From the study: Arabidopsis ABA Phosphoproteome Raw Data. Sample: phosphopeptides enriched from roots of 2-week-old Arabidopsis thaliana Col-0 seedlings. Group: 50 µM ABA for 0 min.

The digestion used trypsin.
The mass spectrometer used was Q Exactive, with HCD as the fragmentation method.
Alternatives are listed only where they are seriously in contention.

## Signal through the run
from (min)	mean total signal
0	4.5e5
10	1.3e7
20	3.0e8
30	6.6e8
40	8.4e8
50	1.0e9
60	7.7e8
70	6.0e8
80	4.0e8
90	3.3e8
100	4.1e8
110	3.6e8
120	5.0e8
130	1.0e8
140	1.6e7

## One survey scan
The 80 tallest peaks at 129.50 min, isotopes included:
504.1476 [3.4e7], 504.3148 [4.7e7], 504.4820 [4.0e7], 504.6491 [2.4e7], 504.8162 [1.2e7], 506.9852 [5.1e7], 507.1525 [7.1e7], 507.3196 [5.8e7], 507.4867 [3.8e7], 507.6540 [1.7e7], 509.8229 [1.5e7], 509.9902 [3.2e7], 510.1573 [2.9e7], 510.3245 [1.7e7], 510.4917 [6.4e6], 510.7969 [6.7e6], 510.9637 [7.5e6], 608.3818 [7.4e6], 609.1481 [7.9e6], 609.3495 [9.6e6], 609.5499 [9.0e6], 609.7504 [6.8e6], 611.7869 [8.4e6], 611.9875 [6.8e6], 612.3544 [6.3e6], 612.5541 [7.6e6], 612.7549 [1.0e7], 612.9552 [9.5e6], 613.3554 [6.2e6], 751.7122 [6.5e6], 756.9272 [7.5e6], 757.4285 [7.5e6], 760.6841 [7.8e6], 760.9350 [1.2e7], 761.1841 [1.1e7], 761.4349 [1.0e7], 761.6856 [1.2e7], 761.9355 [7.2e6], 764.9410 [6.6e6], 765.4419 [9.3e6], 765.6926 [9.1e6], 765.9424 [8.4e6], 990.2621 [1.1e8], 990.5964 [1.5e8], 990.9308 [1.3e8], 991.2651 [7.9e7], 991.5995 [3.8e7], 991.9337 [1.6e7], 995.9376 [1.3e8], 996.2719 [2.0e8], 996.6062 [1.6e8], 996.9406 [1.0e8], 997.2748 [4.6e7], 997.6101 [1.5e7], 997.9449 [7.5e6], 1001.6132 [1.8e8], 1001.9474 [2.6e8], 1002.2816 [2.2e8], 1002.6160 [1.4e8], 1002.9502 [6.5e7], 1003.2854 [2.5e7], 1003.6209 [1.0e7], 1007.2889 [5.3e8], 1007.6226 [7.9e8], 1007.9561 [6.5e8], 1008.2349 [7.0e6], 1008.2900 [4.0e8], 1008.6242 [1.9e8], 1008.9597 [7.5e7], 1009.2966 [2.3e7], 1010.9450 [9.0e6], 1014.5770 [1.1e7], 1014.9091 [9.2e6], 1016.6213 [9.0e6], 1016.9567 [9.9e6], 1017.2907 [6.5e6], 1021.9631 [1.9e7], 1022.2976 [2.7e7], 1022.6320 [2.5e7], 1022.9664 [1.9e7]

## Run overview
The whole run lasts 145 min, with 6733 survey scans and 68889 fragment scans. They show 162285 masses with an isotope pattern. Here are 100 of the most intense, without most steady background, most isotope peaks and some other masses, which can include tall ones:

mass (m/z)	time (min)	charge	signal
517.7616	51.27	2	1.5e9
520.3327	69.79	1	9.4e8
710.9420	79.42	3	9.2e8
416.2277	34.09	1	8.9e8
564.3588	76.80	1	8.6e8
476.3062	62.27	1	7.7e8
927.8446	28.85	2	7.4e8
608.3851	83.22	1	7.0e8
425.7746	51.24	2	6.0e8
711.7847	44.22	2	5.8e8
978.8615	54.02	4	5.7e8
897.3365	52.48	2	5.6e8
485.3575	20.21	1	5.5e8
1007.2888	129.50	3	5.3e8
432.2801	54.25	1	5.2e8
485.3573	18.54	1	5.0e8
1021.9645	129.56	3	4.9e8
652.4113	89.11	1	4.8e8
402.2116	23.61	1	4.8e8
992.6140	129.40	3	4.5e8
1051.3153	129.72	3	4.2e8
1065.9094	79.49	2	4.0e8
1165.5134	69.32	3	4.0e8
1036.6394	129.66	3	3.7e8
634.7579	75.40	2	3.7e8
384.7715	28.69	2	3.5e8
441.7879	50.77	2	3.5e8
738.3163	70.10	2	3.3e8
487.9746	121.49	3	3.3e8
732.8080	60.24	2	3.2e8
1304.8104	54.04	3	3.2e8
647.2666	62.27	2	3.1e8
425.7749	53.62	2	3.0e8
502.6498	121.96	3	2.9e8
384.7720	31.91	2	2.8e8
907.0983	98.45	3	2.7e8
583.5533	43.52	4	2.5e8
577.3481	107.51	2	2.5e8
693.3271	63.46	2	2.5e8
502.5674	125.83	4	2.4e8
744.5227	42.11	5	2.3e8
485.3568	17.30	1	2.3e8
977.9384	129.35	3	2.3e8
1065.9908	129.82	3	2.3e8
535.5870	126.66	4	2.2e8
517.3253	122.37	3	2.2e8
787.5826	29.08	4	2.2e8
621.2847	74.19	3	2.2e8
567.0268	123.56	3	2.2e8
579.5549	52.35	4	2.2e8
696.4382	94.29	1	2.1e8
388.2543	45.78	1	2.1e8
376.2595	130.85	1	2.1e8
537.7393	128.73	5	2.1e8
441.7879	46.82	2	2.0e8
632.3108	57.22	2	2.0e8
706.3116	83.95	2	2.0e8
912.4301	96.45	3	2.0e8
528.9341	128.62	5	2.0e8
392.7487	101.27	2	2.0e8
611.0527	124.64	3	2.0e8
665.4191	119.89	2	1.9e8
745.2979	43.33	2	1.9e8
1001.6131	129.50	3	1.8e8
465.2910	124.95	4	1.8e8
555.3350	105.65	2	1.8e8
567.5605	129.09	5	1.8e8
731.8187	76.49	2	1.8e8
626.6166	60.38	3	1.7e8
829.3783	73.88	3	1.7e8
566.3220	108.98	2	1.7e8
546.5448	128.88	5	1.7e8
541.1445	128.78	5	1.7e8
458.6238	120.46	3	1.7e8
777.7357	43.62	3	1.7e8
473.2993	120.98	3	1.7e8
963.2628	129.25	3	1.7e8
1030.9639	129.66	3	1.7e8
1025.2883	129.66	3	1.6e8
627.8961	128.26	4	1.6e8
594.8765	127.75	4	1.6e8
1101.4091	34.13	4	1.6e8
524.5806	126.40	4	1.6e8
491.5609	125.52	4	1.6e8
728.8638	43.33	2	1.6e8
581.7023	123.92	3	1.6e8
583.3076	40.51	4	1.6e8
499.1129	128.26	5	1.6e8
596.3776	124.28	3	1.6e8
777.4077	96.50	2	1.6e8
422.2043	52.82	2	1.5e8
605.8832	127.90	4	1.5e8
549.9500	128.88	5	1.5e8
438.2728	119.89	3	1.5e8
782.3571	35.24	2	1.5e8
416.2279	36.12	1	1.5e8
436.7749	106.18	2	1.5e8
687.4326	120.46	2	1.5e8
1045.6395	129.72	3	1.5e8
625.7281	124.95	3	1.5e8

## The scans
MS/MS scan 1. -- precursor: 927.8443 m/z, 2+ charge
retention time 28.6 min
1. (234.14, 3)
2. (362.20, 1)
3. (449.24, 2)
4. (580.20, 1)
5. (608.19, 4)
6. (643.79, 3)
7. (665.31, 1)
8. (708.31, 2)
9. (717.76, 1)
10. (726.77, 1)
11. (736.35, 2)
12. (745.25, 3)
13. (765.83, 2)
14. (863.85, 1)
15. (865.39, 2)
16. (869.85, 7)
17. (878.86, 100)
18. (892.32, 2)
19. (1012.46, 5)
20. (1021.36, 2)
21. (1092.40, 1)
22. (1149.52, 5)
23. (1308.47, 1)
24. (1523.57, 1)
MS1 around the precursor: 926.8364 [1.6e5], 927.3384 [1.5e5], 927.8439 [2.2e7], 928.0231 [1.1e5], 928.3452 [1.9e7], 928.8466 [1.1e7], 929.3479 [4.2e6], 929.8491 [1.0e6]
Best match: (ac)-S(ph)DDEHHFEASESGASK (very strong)
Fragment annotation: 878.86 -> prec-H3PO4++, 1149.52 -> y11+, 1012.46 -> y10+, 608.19 -> b5-H3PO4+, 234.14 -> y2+, 745.25 -> b6-H3PO4+, 643.79 -> y12++, 765.83 -> y14++, 449.24 -> y5+, 865.39 -> y9+, 736.35 -> y8+, 708.31 -> y13++, 1021.36 -> b8-H3PO4+, 892.32 -> b7-H3PO4+, 1523.57 -> b14-H3PO4+, 1092.40 -> b9-H3PO4+, 665.31 -> y7+, 362.20 -> y4+, 1308.47 -> b11-H3PO4+, 726.77 -> b13-H3PO4++

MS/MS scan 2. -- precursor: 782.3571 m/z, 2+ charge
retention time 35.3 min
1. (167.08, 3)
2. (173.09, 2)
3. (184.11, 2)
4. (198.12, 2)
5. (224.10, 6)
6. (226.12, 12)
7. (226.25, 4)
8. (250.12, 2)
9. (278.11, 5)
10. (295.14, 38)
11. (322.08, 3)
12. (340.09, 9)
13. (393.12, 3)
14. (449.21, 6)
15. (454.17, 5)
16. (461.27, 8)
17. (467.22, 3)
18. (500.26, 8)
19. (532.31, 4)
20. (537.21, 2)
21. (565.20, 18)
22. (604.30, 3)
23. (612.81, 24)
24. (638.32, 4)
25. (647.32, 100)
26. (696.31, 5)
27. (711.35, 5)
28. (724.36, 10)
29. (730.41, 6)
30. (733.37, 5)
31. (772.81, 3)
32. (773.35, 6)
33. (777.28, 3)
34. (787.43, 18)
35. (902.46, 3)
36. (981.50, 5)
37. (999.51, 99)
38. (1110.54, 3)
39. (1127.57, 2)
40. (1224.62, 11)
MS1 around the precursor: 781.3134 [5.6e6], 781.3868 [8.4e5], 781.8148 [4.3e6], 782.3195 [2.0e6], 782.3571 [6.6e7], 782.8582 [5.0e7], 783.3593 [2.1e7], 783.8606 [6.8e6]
Best match: ATS(ph)PQPDGPTAGGSLK (very strong)
Fragment annotation: 647.32 -> y14-H3PO4++, 999.51 -> y11+, 612.81 -> y13++, 787.43 -> y9+, 565.20 -> b5+, 226.12 -> int. PQ, 1224.62 -> y13+, 340.09 -> b3+, 500.26 -> y11++, 461.27 -> y5+, 773.35 -> prec-H2O++, 730.41 -> y8+, 981.50 -> y11-H2O+, 733.37 -> prec-H3PO4++, 696.31 -> y14++, 532.31 -> y6+, 1110.54 -> y12-NH3+, 604.30 -> y13-NH3++, 902.46 -> y10+, 322.08 -> b3-H2O+, 393.12 -> int. S(ph)PQ, 777.28 -> b7+, 467.22 -> b5-H3PO4+, 537.21 -> a5+, 198.12 -> int. PQ-CO, 1127.57 -> y12+, 173.09 -> b2+

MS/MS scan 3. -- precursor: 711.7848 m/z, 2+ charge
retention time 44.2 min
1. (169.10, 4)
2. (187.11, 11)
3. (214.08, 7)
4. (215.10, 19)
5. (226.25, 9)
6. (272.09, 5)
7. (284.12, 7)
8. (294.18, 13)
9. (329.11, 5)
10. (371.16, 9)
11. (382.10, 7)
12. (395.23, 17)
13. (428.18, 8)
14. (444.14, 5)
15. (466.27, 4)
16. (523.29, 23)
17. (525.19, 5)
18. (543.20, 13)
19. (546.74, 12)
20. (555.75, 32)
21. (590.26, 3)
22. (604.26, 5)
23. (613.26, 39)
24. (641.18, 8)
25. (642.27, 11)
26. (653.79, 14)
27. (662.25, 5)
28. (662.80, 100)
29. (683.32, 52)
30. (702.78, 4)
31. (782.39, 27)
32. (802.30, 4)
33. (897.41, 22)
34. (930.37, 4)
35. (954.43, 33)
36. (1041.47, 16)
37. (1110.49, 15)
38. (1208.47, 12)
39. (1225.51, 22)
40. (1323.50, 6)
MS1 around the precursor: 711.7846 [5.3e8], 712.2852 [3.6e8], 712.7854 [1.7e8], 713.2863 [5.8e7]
Best match: VDS(ph)SGDVC(cam)GATFK (very strong)
Fragment annotation: 662.80 -> prec-H3PO4++, 683.32 -> y6+, 613.26 -> y12-H3PO4++, 954.43 -> y9+, 555.75 -> y11-H3PO4++, 782.39 -> y7+, 523.29 -> y5+, 897.41 -> y8+, 1225.51 -> y12-H3PO4+, 215.10 -> b2+, 395.23 -> y3+, 1041.47 -> y10+, 1110.49 -> y11-H3PO4+, 543.20 -> b6-H3PO4+, 294.18 -> y2+, 1208.47 -> y11+, 187.11 -> a2+, 642.27 -> b7-H3PO4+, 371.16 -> b4-H3PO4+, 641.18 -> b6+, 428.18 -> b5-H3PO4+, 284.12 -> b3-H3PO4+, 382.10 -> b3+, 1323.50 -> y12+, 662.25 -> y12++, 702.78 -> prec-H2O++, 466.27 -> y4+, 802.30 -> b8-H3PO4+, 930.37 -> b10-H3PO4+

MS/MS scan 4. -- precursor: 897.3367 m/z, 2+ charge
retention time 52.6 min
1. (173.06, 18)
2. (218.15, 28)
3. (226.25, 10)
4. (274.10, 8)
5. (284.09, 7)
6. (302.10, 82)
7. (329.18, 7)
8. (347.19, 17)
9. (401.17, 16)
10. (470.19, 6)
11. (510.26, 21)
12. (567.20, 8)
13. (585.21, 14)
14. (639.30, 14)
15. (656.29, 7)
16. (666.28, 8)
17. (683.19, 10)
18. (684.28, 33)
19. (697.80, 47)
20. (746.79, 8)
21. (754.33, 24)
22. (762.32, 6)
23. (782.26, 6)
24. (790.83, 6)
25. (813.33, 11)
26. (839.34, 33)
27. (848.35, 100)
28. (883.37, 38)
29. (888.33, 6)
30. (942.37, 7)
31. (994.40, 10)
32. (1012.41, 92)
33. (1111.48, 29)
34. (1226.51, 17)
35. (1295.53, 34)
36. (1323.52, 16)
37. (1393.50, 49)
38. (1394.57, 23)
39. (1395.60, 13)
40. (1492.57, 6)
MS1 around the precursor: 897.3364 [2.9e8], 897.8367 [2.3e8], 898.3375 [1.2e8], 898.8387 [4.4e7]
Best match: DGEVS(ph)DVEEDEYEAK (very strong)
Fragment annotation: 848.35 -> prec-H3PO4++, 1012.41 -> y8+, 302.10 -> b3+, 1393.50 -> y11+, 697.80 -> y12-H3PO4++, 883.37 -> y7+, 1295.53 -> y11-H3PO4+, 684.28 -> b7-H3PO4+, 1111.48 -> y9+, 218.15 -> y2+, 754.33 -> y6+, 510.26 -> y4+, 173.06 -> b2+, 347.19 -> y3+, 1226.51 -> y10+, 401.17 -> b4+, 585.21 -> b6-H3PO4+, 639.30 -> y5+, 813.33 -> b8-H3PO4+, 683.19 -> b6+, 994.40 -> y8-H2O+, 746.79 -> y12++, 274.10 -> a3+, 284.09 -> b3-H2O+, 329.18 -> y3-H2O+, 942.37 -> b9-H3PO4+, 762.32 -> y13-H3PO4++, 470.19 -> b5-H3PO4+, 888.33 -> prec-H2O++, 782.26 -> b7+, 790.83 -> y14-H3PO4++, 1492.57 -> y12+

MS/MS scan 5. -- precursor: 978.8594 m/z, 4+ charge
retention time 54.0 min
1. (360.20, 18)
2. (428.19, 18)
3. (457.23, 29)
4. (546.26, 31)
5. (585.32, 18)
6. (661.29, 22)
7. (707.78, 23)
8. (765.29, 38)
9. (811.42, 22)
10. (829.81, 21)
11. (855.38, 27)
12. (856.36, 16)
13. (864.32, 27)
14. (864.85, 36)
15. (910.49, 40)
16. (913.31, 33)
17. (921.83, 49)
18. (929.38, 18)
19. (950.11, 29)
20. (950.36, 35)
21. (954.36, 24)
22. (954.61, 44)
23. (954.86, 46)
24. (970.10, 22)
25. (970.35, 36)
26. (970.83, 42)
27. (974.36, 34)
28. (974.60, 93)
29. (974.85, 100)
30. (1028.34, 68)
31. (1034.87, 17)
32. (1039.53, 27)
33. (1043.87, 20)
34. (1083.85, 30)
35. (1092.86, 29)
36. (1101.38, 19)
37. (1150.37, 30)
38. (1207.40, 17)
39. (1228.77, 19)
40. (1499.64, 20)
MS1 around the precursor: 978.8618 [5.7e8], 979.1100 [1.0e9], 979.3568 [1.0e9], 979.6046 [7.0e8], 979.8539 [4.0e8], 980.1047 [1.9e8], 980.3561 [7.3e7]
Best match: IDLDKPEVEDDDDNDEDDS(ph)EDDDEAEGHDGEAGGR (very strong)
Fragment annotation: 974.85 -> prec-NH3++++ iso1, 974.60 -> prec-NH3++++, 1028.34 -> y19++, 921.83 -> y18-H3PO4++, 954.86 -> prec-H3PO4++++ iso2, 954.61 -> prec-H3PO4++++ iso1, 970.83 -> y18++, 910.49 -> b8+, 765.29 -> y15++, 974.36 -> prec-H2O++++, 913.31 -> y17++, 546.26 -> y6+, 1150.37 -> y21++, 1083.85 -> y20-H2O++, 457.23 -> b4+, 1092.86 -> y20++, 1039.53 -> b9+, 855.38 -> y9+, 864.32 -> y17-H3PO4++, 954.36 -> prec-H3PO4++++, 707.78 -> y14++, 811.42 -> b7+, 661.29 -> y7+, 829.81 -> y16++, 1043.87 -> y20-H3PO4++, 1499.64 -> b13+, 1101.38 -> y21-H3PO4++, 1228.77 -> y33+++, 428.19 -> y9++, 360.20 -> y4+, 585.32 -> b5+, 929.38 -> b16++, 1207.40 -> y22++

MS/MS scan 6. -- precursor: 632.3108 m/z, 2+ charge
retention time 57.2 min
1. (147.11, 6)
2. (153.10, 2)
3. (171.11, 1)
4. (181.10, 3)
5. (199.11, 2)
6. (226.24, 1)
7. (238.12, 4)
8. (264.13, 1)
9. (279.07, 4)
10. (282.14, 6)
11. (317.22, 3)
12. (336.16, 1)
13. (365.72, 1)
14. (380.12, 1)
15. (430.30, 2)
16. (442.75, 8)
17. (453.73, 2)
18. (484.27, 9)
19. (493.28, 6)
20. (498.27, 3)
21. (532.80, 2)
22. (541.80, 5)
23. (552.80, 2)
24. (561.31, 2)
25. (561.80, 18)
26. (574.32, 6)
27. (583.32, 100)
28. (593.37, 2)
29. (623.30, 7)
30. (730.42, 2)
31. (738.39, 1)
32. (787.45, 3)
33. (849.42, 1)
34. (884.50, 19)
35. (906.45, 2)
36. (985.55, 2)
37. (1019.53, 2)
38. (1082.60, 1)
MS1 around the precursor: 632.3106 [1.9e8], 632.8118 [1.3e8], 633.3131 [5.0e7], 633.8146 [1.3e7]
Best match: T(ph)PTPGHYLGLK (very strong)
Fragment annotation: 583.32 -> prec-H3PO4++, 884.50 -> y8+, 484.27 -> y9-H2O++, 442.75 -> y8++, 623.30 -> prec-H2O++, 147.11 -> y1+, 493.28 -> y9++, 282.14 -> b3-H3PO4+, 541.80 -> y10++, 279.07 -> b2+, 787.45 -> y7+, 317.22 -> y3+, 181.10 -> b2-H3PO4+, 985.55 -> y9+, 532.80 -> y10-H2O++, 1019.53 -> b10-H3PO4+, 730.42 -> y6+, 453.73 -> b9-H3PO4++, 593.37 -> y5+, 430.30 -> y4+, 199.11 -> int. PT, 906.45 -> b9-H3PO4+, 849.42 -> b8-H3PO4+, 365.72 -> y6++, 380.12 -> b3+, 171.11 -> int. LG, 1082.60 -> y10+

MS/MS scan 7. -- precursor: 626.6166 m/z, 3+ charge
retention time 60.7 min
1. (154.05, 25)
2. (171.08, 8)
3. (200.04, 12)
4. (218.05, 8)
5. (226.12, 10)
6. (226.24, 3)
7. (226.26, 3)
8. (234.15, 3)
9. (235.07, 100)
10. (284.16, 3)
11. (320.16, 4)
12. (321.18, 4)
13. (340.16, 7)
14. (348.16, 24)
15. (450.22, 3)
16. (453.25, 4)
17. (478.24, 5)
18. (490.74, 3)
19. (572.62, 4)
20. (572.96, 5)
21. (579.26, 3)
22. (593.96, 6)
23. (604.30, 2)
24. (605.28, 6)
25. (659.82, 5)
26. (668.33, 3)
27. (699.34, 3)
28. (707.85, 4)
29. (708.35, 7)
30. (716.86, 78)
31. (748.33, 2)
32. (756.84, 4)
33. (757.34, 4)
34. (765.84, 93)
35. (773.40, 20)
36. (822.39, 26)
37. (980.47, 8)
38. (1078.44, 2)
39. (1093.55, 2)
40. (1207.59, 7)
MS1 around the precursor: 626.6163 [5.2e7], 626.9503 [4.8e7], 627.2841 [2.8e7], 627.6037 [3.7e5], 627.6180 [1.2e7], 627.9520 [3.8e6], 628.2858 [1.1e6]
Best match: SM(ox)IPQNLGS(ph)FKEESSK (very strong)
Fragment annotation: 235.07 -> b2+, 765.84 -> y13++, 716.86 -> y13-H3PO4++, 822.39 -> y14++, 348.16 -> b3+, 773.40 -> y14-H3PO4++, 226.12 -> int. PQ, 980.47 -> y9-H3PO4+, 171.08 -> b2-CH4SO+, 1207.59 -> y11-H3PO4+, 340.16 -> int. PQN, 605.28 -> prec-CH4SO+++, 593.96 -> prec-H3PO4+++, 757.34 -> y13-NH3++, 453.25 -> int. IPQN, 321.18 -> y3+, 756.84 -> y13-H2O++, 320.16 -> a3+, 284.16 -> b3-CH4SO+, 579.26 -> y5+, 490.74 -> y9-H3PO4++, 668.33 -> y12-H3PO4++, 234.15 -> y2+, 450.22 -> y4+, 604.30 -> y11-H3PO4++, 1078.44 -> y9+, 1093.55 -> y10-H3PO4+

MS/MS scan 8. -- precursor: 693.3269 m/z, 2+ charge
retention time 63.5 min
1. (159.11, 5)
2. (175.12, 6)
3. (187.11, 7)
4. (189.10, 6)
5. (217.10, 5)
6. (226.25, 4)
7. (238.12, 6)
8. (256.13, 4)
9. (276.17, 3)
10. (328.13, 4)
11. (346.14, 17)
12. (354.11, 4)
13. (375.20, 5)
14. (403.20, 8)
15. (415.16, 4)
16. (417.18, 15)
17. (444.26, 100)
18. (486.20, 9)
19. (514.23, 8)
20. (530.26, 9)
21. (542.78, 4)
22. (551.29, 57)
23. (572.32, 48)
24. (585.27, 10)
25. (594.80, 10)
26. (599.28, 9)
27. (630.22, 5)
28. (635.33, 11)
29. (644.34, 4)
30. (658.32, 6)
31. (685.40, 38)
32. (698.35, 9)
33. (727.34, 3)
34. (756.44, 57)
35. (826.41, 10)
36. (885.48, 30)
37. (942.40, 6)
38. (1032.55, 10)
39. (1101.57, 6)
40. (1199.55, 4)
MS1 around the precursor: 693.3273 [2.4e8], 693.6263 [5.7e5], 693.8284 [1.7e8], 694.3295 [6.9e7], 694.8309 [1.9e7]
Best match: VSS(ph)FEALQPATR (very strong)
Fragment annotation: 444.26 -> y4+, 756.44 -> y7+, 551.29 -> y10-H3PO4++, 572.32 -> y5+, 685.40 -> y6+, 885.48 -> y8+, 1032.55 -> y9+, 594.80 -> y11-H3PO4++, 403.20 -> b4-H3PO4+, 187.11 -> b2+, 942.40 -> b8+, 1101.57 -> y10-H3PO4+, 175.12 -> y1+, 630.22 -> b5+, 159.11 -> a2+, 1199.55 -> y10+, 256.13 -> b3-H3PO4+, 354.11 -> b3+, 644.34 -> prec-H3PO4++, 276.17 -> y2+

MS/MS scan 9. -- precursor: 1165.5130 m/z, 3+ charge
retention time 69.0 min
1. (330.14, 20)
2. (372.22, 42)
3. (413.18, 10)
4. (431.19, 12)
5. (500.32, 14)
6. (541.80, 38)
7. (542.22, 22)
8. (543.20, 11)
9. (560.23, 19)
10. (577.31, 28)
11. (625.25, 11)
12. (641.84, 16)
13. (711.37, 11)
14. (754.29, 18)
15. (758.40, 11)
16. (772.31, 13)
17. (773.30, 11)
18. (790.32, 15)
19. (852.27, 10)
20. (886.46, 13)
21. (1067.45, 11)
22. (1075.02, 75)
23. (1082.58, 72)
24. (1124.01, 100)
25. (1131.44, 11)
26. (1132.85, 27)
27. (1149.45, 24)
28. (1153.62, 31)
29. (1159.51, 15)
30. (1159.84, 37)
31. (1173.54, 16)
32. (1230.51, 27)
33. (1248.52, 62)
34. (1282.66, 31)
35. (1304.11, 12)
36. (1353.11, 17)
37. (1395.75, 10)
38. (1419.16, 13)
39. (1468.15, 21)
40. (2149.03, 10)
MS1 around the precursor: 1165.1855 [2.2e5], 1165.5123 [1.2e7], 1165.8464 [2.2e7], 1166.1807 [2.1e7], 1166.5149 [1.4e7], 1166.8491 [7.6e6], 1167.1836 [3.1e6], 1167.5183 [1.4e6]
Best match: TGGNTETETEEVPEAS(ph)EEEIEAPVQEEKPQK (strong)
Fragment annotation: 1124.01 -> y19++, 1075.02 -> y19-H3PO4++, 1082.58 -> y9+, 1248.52 -> b12+, 372.22 -> y3+, 541.80 -> y9++, 1159.84 -> prec-NH3+++, 1153.62 -> y10+, 1282.66 -> y11+, 577.31 -> y10++, 1132.85 -> prec-H3PO4+++, 1230.51 -> b12-H2O+, 1149.45 -> b11+, 542.22 -> b6-H2O+, 1468.15 -> y25++, 330.14 -> b4+, 560.23 -> b6+, 1353.11 -> y23++, 641.84 -> y11++, 1173.54 -> y20++, 1159.51 -> prec-H2O+++, 790.32 -> b8+, 500.32 -> y4+, 772.31 -> b8-H2O+, 1419.16 -> y25-H3PO4++, 886.46 -> y7+, 1304.11 -> y23-H3PO4++, 431.19 -> b5+, 758.40 -> y6+, 773.30 -> b8-NH3+, 1131.44 -> b11-H2O+, 543.20 -> b6-NH3+, 711.37 -> int. PVQEEK, 2149.03 -> y19-H3PO4+, 1395.75 -> y12+, 413.18 -> b5-H2O+

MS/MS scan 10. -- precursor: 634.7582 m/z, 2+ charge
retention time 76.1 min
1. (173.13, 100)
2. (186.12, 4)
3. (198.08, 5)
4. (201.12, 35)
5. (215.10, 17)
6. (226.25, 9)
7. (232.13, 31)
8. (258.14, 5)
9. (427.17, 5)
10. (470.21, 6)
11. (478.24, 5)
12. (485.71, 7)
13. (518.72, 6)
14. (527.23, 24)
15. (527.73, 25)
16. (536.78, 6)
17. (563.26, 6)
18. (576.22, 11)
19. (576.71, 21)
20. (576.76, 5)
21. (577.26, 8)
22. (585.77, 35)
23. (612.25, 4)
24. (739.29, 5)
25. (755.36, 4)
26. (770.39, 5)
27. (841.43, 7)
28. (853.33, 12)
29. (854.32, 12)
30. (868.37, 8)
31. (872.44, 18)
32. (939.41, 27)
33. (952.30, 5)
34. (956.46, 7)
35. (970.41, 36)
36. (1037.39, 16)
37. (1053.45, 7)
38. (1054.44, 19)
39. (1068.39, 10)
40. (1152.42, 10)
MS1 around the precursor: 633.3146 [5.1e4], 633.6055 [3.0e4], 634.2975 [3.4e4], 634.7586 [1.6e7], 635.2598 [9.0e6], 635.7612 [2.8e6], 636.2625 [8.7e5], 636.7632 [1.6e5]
Best match: SLGS(ph)FRS(ph)AANV (very strong)
Fragment annotation: 173.13 -> a2+, 970.41 -> y9-H3PO4+, 201.12 -> b2+, 585.77 -> prec-H3PO4++, 232.13 -> y2+, 939.41 -> b9-H3PO4+, 527.23 -> b10-H3PO4++, 215.10 -> y2-NH3+, 1037.39 -> b9+, 576.22 -> b10++, 1068.39 -> y9+, 868.37 -> b8-H3PO4+, 1053.45 -> b10-H3PO4+, 485.71 -> y9-H3PO4++, 470.21 -> b9-H3PO4++, 258.14 -> b3+

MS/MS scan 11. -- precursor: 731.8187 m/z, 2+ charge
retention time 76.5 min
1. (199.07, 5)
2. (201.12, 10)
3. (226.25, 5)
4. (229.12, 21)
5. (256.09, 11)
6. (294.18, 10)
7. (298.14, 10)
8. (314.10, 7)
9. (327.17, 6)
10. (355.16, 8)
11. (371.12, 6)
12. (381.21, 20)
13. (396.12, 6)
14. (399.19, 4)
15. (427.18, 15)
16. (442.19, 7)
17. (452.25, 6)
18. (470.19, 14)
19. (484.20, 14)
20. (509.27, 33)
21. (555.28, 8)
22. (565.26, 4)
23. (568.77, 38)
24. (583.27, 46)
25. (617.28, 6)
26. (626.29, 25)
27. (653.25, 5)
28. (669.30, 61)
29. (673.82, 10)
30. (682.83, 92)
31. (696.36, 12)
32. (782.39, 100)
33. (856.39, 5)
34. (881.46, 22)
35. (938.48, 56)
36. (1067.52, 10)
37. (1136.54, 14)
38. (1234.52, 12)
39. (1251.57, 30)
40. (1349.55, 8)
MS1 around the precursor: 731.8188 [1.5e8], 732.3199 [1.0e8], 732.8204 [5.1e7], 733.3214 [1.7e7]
Best match: IDS(ph)EGVLC(cam)GASFK (very strong)
Fragment annotation: 782.39 -> y7+, 682.83 -> prec-H3PO4++, 669.30 -> y6+, 938.48 -> y9+, 583.27 -> b6-H3PO4+, 568.77 -> y11-H3PO4++, 509.27 -> y5+, 1251.57 -> y12-H3PO4+, 626.29 -> y12-H3PO4++, 881.46 -> y8+, 229.12 -> b2+, 381.21 -> y3+, 427.18 -> b4-H3PO4+, 484.20 -> b5-H3PO4+, 1136.54 -> y11-H3PO4+, 696.36 -> b7-H3PO4+, 1234.52 -> y11+, 294.18 -> y2+, 298.14 -> b3-H3PO4+, 201.12 -> a2+, 1067.52 -> y10+, 1349.55 -> y12+, 396.12 -> b3+, 452.25 -> y4+, 856.39 -> b8-H3PO4+

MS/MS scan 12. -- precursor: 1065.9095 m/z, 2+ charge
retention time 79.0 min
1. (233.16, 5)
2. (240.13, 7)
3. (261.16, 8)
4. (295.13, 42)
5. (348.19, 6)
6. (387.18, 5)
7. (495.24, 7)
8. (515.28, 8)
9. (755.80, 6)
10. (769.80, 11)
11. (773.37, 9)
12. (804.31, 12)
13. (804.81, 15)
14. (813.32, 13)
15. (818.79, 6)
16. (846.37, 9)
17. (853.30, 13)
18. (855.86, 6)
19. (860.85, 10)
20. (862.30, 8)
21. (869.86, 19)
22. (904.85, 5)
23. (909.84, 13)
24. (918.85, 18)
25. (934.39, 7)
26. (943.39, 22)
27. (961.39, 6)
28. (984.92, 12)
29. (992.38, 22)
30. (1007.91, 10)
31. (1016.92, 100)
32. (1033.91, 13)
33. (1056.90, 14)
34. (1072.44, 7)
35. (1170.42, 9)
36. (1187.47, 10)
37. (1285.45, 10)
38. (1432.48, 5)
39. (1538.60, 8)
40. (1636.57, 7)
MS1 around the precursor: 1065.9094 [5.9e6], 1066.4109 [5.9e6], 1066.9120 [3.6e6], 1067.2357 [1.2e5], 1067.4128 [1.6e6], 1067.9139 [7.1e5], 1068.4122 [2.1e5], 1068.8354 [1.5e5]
Best match: KEEKEES(ph)DDDM(ox)GFSLFE (very strong)
Fragment annotation: 1016.92 -> prec-H3PO4++, 295.13 -> y2+, 992.38 -> b16++, 943.39 -> y8-H2O+, 869.86 -> b15-H3PO4++, 918.85 -> b15++, 1056.90 -> prec-H2O++, 1033.91 -> prec-CH4SO++, 909.84 -> b15-H2O++, 853.30 -> b14-H2O++, 813.32 -> b14-H3PO4++, 769.80 -> b13-H3PO4++, 1285.45 -> b10+, 1187.47 -> b10-H3PO4+, 773.37 -> b6+, 846.37 -> y7+, 1170.42 -> b9+, 862.30 -> b14++, 515.28 -> b4+, 1538.60 -> b13-H3PO4+, 261.16 -> int. LF, 1636.57 -> b13+, 495.24 -> y4+, 1072.44 -> b9-H3PO4+, 240.13 -> b2-H2O+, 818.79 -> b13++, 961.39 -> y8+, 348.19 -> int. FSL, 387.18 -> b3+, 233.16 -> int. LF-CO, 1432.48 -> b11+

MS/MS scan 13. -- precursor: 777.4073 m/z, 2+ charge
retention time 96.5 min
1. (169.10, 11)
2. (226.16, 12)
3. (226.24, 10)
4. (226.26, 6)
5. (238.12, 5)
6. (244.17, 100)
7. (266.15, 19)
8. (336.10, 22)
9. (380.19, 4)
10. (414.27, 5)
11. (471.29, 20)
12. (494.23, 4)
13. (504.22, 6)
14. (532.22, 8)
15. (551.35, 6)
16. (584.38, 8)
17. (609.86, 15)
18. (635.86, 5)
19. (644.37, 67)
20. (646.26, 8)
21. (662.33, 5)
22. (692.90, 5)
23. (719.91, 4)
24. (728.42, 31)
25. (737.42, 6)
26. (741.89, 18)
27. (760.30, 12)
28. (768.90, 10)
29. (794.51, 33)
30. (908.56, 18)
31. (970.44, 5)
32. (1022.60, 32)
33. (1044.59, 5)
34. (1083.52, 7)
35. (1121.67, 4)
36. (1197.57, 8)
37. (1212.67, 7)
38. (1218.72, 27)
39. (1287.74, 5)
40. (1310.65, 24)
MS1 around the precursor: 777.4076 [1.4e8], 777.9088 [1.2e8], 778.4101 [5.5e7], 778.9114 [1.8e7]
Best match: APS(ph)PVNNPLLGGIPK (very strong)
Fragment annotation: 244.17 -> y2+, 644.37 -> y13-H3PO4++, 794.51 -> y8+, 1022.60 -> y10+, 728.42 -> prec-H3PO4++, 1218.72 -> y12+, 1310.65 -> b13+, 336.10 -> b3+, 471.29 -> y5+, 908.56 -> y9+, 741.89 -> y14++, 609.86 -> y12++, 760.30 -> b7+, 226.16 -> y2-H2O+, 169.10 -> b2+, 768.90 -> prec-NH3++, 646.26 -> b6+, 584.38 -> y6+, 532.22 -> b5+, 1197.57 -> b12+, 1212.67 -> b13-H3PO4+, 1083.52 -> b10+, 504.22 -> a5+, 551.35 -> int. PLLGGI, 692.90 -> y14-H3PO4++, 414.27 -> y4+, 662.33 -> b7-H3PO4+, 970.44 -> b9+, 1287.74 -> y13-H3PO4+, 238.12 -> b3-H3PO4+, 1121.67 -> y11+

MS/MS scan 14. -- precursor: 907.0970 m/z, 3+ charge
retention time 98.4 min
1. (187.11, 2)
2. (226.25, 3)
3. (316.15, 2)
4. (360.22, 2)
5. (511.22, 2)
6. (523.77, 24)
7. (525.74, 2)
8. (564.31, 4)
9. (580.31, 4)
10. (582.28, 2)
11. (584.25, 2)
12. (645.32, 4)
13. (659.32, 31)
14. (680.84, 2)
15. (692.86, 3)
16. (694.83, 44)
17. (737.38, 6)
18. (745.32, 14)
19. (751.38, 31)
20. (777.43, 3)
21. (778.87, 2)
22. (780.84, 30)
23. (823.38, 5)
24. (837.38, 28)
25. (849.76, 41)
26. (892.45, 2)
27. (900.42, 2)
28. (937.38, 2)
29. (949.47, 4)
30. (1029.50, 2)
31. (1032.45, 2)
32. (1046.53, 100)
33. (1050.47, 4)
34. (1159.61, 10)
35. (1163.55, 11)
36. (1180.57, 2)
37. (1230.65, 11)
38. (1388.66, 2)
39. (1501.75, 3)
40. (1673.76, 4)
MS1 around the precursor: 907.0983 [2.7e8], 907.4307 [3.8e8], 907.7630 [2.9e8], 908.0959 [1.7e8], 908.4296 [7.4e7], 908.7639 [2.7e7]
Best match: GPAIGS(ph)QGKVALAFEDNC(cam)AS(ph)KIGIR (weak)
Fragment annotation: 780.84 -> y13++, 837.38 -> y14++, 745.32 -> y12++, 1673.76 -> y14+, 680.84 -> b14-NH3++

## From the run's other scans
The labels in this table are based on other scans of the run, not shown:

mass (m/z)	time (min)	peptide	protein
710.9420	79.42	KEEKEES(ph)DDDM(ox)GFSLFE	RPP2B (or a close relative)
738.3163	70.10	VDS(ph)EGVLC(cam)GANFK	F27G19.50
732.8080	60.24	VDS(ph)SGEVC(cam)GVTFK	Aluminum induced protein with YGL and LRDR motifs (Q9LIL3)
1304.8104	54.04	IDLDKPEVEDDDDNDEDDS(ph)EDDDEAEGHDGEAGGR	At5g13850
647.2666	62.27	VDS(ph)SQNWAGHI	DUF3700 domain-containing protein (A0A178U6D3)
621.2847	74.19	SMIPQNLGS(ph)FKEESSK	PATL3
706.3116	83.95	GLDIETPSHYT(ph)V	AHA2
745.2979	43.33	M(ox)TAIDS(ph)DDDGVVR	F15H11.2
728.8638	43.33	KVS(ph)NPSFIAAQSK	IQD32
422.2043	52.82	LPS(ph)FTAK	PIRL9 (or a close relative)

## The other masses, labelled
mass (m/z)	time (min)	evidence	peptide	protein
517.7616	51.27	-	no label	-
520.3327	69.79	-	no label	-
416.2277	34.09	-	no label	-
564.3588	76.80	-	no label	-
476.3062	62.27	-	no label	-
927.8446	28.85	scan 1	(ac)-S(ph)DDEHHFEASESGASK	ELF5A-2
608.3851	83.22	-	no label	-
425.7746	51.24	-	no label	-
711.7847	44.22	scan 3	VDS(ph)SGDVC(cam)GATFK	DUF3700 domain-containing protein (A0A178U6D3)
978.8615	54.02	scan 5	IDLDKPEVEDDDDNDEDDS(ph)EDDDEAEGHDGEAGGR	At5g13850
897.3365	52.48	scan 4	DGEVS(ph)DVEEDEYEAK	TIF3B1
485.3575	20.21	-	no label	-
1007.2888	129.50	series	probably a PEG-type polymer or detergent, one of a series 44.026 Da apart in neutral mass	-
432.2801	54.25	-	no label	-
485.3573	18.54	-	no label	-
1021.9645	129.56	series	probably a PEG-type polymer or detergent, one of a series 44.026 Da apart in neutral mass	-
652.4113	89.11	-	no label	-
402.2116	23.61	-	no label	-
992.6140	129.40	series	probably a PEG-type polymer or detergent, one of a series 44.026 Da apart in neutral mass	-
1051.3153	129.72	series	probably a PEG-type polymer or detergent, one of a series 44.026 Da apart in neutral mass	-
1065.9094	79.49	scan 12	KEEKEES(ph)DDDM(ox)GFSLFE	RPP2B (or a close relative)
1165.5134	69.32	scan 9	TGGNTETETEEVPEAS(ph)EEEIEAPVQEEKPQK	PPI1
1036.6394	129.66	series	probably a PEG-type polymer or detergent, one of a series 44.026 Da apart in neutral mass	-
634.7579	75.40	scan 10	SLGS(ph)FRS(ph)AANV	PIP2-2 (or a close relative)
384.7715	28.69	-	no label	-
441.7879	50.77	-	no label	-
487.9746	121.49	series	probably a PEG-type polymer or detergent, one of a series 44.026 Da apart in neutral mass	-
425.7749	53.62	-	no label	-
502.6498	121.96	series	probably a PEG-type polymer or detergent, one of a series 44.026 Da apart in neutral mass	-
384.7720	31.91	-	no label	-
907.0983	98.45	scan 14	GPAIGS(ph)QGKVALAFEDNC(cam)AS(ph)KIGIR (uncertain)	AAA+ ATPase domain-containing protein (A0A178UYB6), if the peptide is right
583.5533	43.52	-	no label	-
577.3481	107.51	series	probably a PEG-type polymer or detergent, one of a series 44.026 Da apart in neutral mass	-
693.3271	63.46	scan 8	VSS(ph)FEALQPATR	Uncharacterized protein (A0A654EU67)
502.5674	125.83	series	probably a PEG-type polymer or detergent, one of a series 44.026 Da apart in neutral mass	-
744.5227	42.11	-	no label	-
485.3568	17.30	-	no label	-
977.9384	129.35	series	probably a PEG-type polymer or detergent, one of a series 44.026 Da apart in neutral mass	-
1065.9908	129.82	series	probably a PEG-type polymer or detergent, one of a series 44.026 Da apart in neutral mass	-
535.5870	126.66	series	probably a PEG-type polymer or detergent, one of a series 44.026 Da apart in neutral mass	-
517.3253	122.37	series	probably a PEG-type polymer or detergent, one of a series 44.026 Da apart in neutral mass	-
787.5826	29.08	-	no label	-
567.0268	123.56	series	probably a PEG-type polymer or detergent, one of a series 44.026 Da apart in neutral mass	-
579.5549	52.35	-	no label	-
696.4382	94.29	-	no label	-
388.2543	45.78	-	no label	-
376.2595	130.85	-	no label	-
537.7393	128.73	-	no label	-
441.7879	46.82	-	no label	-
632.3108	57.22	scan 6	T(ph)PTPGHYLGLK	hypothetical protein (A0A7G2F675)
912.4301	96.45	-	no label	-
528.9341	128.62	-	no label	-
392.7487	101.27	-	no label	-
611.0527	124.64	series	probably a PEG-type polymer or detergent, one of a series 44.026 Da apart in neutral mass	-
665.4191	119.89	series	probably a PEG-type polymer or detergent, one of a series 44.026 Da apart in neutral mass	-
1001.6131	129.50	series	probably a PEG-type polymer or detergent, one of a series 44.026 Da apart in neutral mass	-
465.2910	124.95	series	probably a PEG-type polymer or detergent, one of a series 44.026 Da apart in neutral mass	-
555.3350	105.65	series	probably a PEG-type polymer or detergent, one of a series 44.026 Da apart in neutral mass	-
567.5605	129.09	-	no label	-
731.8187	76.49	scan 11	IDS(ph)EGVLC(cam)GASFK	MJK13.11
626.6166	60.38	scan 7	SM(ox)IPQNLGS(ph)FKEESSK	PATL3
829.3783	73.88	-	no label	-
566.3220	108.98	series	probably a PEG-type polymer or detergent, one of a series 44.026 Da apart in neutral mass	-
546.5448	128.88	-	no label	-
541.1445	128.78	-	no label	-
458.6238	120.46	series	probably a PEG-type polymer or detergent, one of a series 44.026 Da apart in neutral mass	-
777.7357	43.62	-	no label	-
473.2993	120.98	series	probably a PEG-type polymer or detergent, one of a series 44.026 Da apart in neutral mass	-
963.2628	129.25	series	probably a PEG-type polymer or detergent, one of a series 44.026 Da apart in neutral mass	-
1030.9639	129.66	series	probably a PEG-type polymer or detergent, one of a series 44.026 Da apart in neutral mass	-
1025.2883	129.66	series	probably a PEG-type polymer or detergent, one of a series 44.026 Da apart in neutral mass	-
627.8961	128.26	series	probably a PEG-type polymer or detergent, one of a series 44.026 Da apart in neutral mass	-
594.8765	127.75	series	probably a PEG-type polymer or detergent, one of a series 44.026 Da apart in neutral mass	-
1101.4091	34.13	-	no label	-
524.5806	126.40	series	probably a PEG-type polymer or detergent, one of a series 44.026 Da apart in neutral mass	-
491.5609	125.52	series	probably a PEG-type polymer or detergent, one of a series 44.026 Da apart in neutral mass	-
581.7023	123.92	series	probably a PEG-type polymer or detergent, one of a series 44.026 Da apart in neutral mass	-
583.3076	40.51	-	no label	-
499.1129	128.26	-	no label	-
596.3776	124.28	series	probably a PEG-type polymer or detergent, one of a series 44.026 Da apart in neutral mass	-
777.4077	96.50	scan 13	APS(ph)PVNNPLLGGIPK	TPL
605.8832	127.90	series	probably a PEG-type polymer or detergent, one of a series 44.026 Da apart in neutral mass	-
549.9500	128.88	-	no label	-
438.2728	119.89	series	probably a PEG-type polymer or detergent, one of a series 44.026 Da apart in neutral mass	-
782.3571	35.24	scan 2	ATS(ph)PQPDGPTAGGSLK	DRP2A
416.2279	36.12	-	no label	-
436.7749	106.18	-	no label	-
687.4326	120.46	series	probably a PEG-type polymer or detergent, one of a series 44.026 Da apart in neutral mass	-
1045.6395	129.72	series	probably a PEG-type polymer or detergent, one of a series 44.026 Da apart in neutral mass	-
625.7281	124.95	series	probably a PEG-type polymer or detergent, one of a series 44.026 Da apart in neutral mass	-

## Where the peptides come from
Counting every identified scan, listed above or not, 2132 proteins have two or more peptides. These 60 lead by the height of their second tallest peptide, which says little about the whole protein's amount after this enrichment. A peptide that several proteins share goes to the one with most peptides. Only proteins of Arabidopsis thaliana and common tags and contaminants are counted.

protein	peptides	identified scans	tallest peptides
DUF3700 domain-containing protein (At5g43830, A0A178U6D3)	4	30	5.8e8 3.1e8 2.2e6
Aluminum induced protein with YGL and LRDR motifs (At3g22850, Q9LIL3)	4	19	3.2e8 1.3e8 7.0e5
Protein IQ-DOMAIN 32 (IQD32, Q9FXI5)	25	75	1.6e8 9.9e7 2.4e7
Uncharacterized protein AT4g27450 (F27G19.50, Q9SZS0)	3	15	3.3e8 8.6e7 1.5e6
Tobamovirus multiplication protein 2A (TOM2A, Q9C5W7)	6	37	1.0e8 8.2e7 3.2e7
Serine/arginine-rich splicing factor RS2Z33 (RS2Z33, Q8VYA5)	10	47	1.1e8 6.6e7 5.6e7
At1g47970 (At1g47970, Q9C7Y9)	5	26	7.9e7 6.1e7 2.1e7
AT3g15450/MJK13_11 (MJK13.11, Q9LE80)	5	25	1.8e8 4.9e7 2.4e7
ATPase 2, plasma membrane-type (AHA2, P19456)	14	45	2.0e8 4.5e7 2.5e7
Protein IQ-DOMAIN 14 (IQD14, Q8LPG9)	25	122	4.3e7 4.0e7 3.2e7
Thioredoxin H9 (TRX9, Q9C9Y6)	6	107	1.2e8 3.8e7 2.4e7
Mechanosensitive ion channel protein 9 (MSL9, Q84M97)	10	24	1.2e8 3.8e7 1.4e7
Protein BTR1 (BTR1, Q9LZ82)	7	100	5.8e7 3.7e7 1.0e6
Patellin-3 (PATL3, Q56Z59)	9	59	2.2e8 3.6e7 1.2e7
Mitogen-activated protein kinase kinase 2 (MKK2, Q9S7U9)	3	12	4.2e7 3.5e7 0
Calreticulin-2 (CRT2, Q38858)	16	49	6.1e7 3.4e7 2.2e7
hypothetical protein (AT9943_LOCUS17619, A0A7G2F675)	6	25	2.0e8 3.0e7 2.6e7
Serine/arginine-rich splicing factor RS41 (RS41, P92966)	10	35	4.0e7 2.9e7 1.9e7
Glutamate decarboxylase 1 (GAD1, Q42521)	14	38	3.8e7 2.7e7 4.9e6
Serine/arginine-rich splicing factor SR45 (SR45, Q9SEE9)	5	22	4.2e7 2.7e7 2.2e6
SRM102 (srm102, Q9FYB2)	24	71	3.0e7 2.6e7 1.9e7
SNF1-related protein kinase catalytic subunit alpha KIN10 (KIN10, Q38997)	4	22	6.2e7 2.6e7 8.8e6
Syntaxin-122 (SYP122, Q9SVC2)	5	51	1.0e8 2.5e7 1.5e6
Uncharacterized protein (AN1_LOCUS6532, A0A654EU67)	3	12	2.5e8 2.5e7 2.2e5
Calreticulin-1 (CRT1, O04151)	10	69	6.0e7 2.4e7 2.0e7
Alkaline/neutral invertase CINV1 (CINV1, Q9LQF2)	8	68	7.0e7 2.4e7 1.8e7
DEK domain-containing chromatin-associated protein 2 (DEK2, Q84JB7)	11	40	4.0e7 2.4e7 1.4e7
Asparagine--tRNA ligase, cytoplasmic 2 (SYNC2, Q9SW95)	7	28	1.2e8 2.4e7 9.0e6
Alcohol dehydrogenase class-P (ADH1, P06525)	3	28	3.3e7 2.4e7 3.3e6
Proton pump-interactor 1 (PPI1, O23144)	9	44	4.0e8 2.2e7 2.6e6
Protein TOPLESS (TPL, Q94AI7)	7	33	1.6e8 2.1e7 5.7e6
Peptidyl-prolyl cis-trans isomerase CYP63 (CYP63, Q9LY75)	7	32	7.6e7 2.1e7 1.9e7
Dynamin-2B (DRP2B, Q9LQ55)	5	22	1.0e8 2.1e7 3.0e6
Sister chromatid cohesion protein PDS5 homolog C (PDS5C, Q8GUP3)	21	93	2.7e7 2.0e7 1.1e7
Glyceraldehyde-3-phosphate dehydrogenase GAPC2, cytosolic (GAPC2, Q9FX54)	24	70	2.1e7 2.0e7 1.6e7
ATP-dependent helicase BRM (BRM, Q6EVK6)	13	37	4.8e7 2.0e7 7.0e6
Probable clathrin assembly protein At4g32285 (At4g32285, Q8S9J8)	3	9	2.1e7 2.0e7 5.5e5
Uncharacterized protein At1g15400 (At1g15400, Q9XI29)	4	20	2.5e7 1.9e7 1.7e6
FAM63A-like protein (DUF544) (At4g11860, Q8LE63)	5	16	4.9e7 1.9e7 1.3e6
Histone deacetylase HDT2 (HDT2, Q56WH4)	9	29	1.2e8 1.8e7 2.6e6
Pathogen-associated molecular patterns-induced protein A70 (A70, F4K956)	8	31	2.0e7 1.7e7 1.6e7
H/ACA ribonucleoprotein complex subunit 4 (CBF5, Q9LD90)	9	26	7.4e7 1.7e7 1.3e7
Calcium-transporting ATPase 8, plasma membrane-type (ACA8, Q9LF79)	10	38	7.9e7 1.6e7 5.2e6
Chloride channel protein CLC-c (CLC-C, Q96282)	2	18	1.6e7 1.6e7
Transcription initiation factor IIF subunit alpha (RAP74, Q9SU25)	5	13	1.8e7 1.6e7 1.2e6
SOUL heme-binding family protein (SOUL-1, F4IRX7)	2	11	1.8e7 1.6e7
NIG (AXX17_At4g15140, A0A178V2M7)	11	56	3.8e7 1.5e7 5.6e6
Calcium-binding EF hand family protein (ATEH1, Q9LM78)	15	48	3.1e7 1.5e7 1.3e7
Protein LEO1 homolog (VIP4, Q9FNQ0)	13	33	2.4e7 1.5e7 8.2e6
hypothetical protein (AT9943_LOCUS17952, A0A7G2F9H7)	15	57	2.2e7 1.4e7 2.0e6
Heat shock 70 kDa protein BIP1 (BIP1, Q9LKR3)	16	48	1.2e8 1.4e7 2.3e6
Sucrose-phosphate synthase 1 (SPS1, Q94BT0)	7	29	2.0e7 1.4e7 5.6e5
Patatin-like protein 1 (PLP1, O23179)	5	29	2.5e7 1.4e7 3.0e6
Peroxidase 32 (PER32, Q9LHB9)	12	27	2.1e7 1.4e7 5.4e6
Dehydrin COR47 (COR47, P31168)	9	26	2.5e7 1.4e7 1.2e7
Calcium-binding EF hand family protein (AN1_LOCUS2300, A0A654ECX6)	9	23	2.1e7 1.4e7 8.3e6
Probable alkaline/neutral invertase B (INVB, Q9SW48)	3	16	2.6e7 1.4e7 5.1e5
TOM1-like protein 6 (TOL6, O80910)	6	103	6.3e7 1.3e7 1.6e6
AT4g05150/C17L7_70 (At4g05150, Q940N7)	7	66	2.7e7 1.3e7 1.2e7
Neurofilament protein-like protein (At3g05900, F4J9K9)	12	61	4.8e7 1.3e7 9.5e6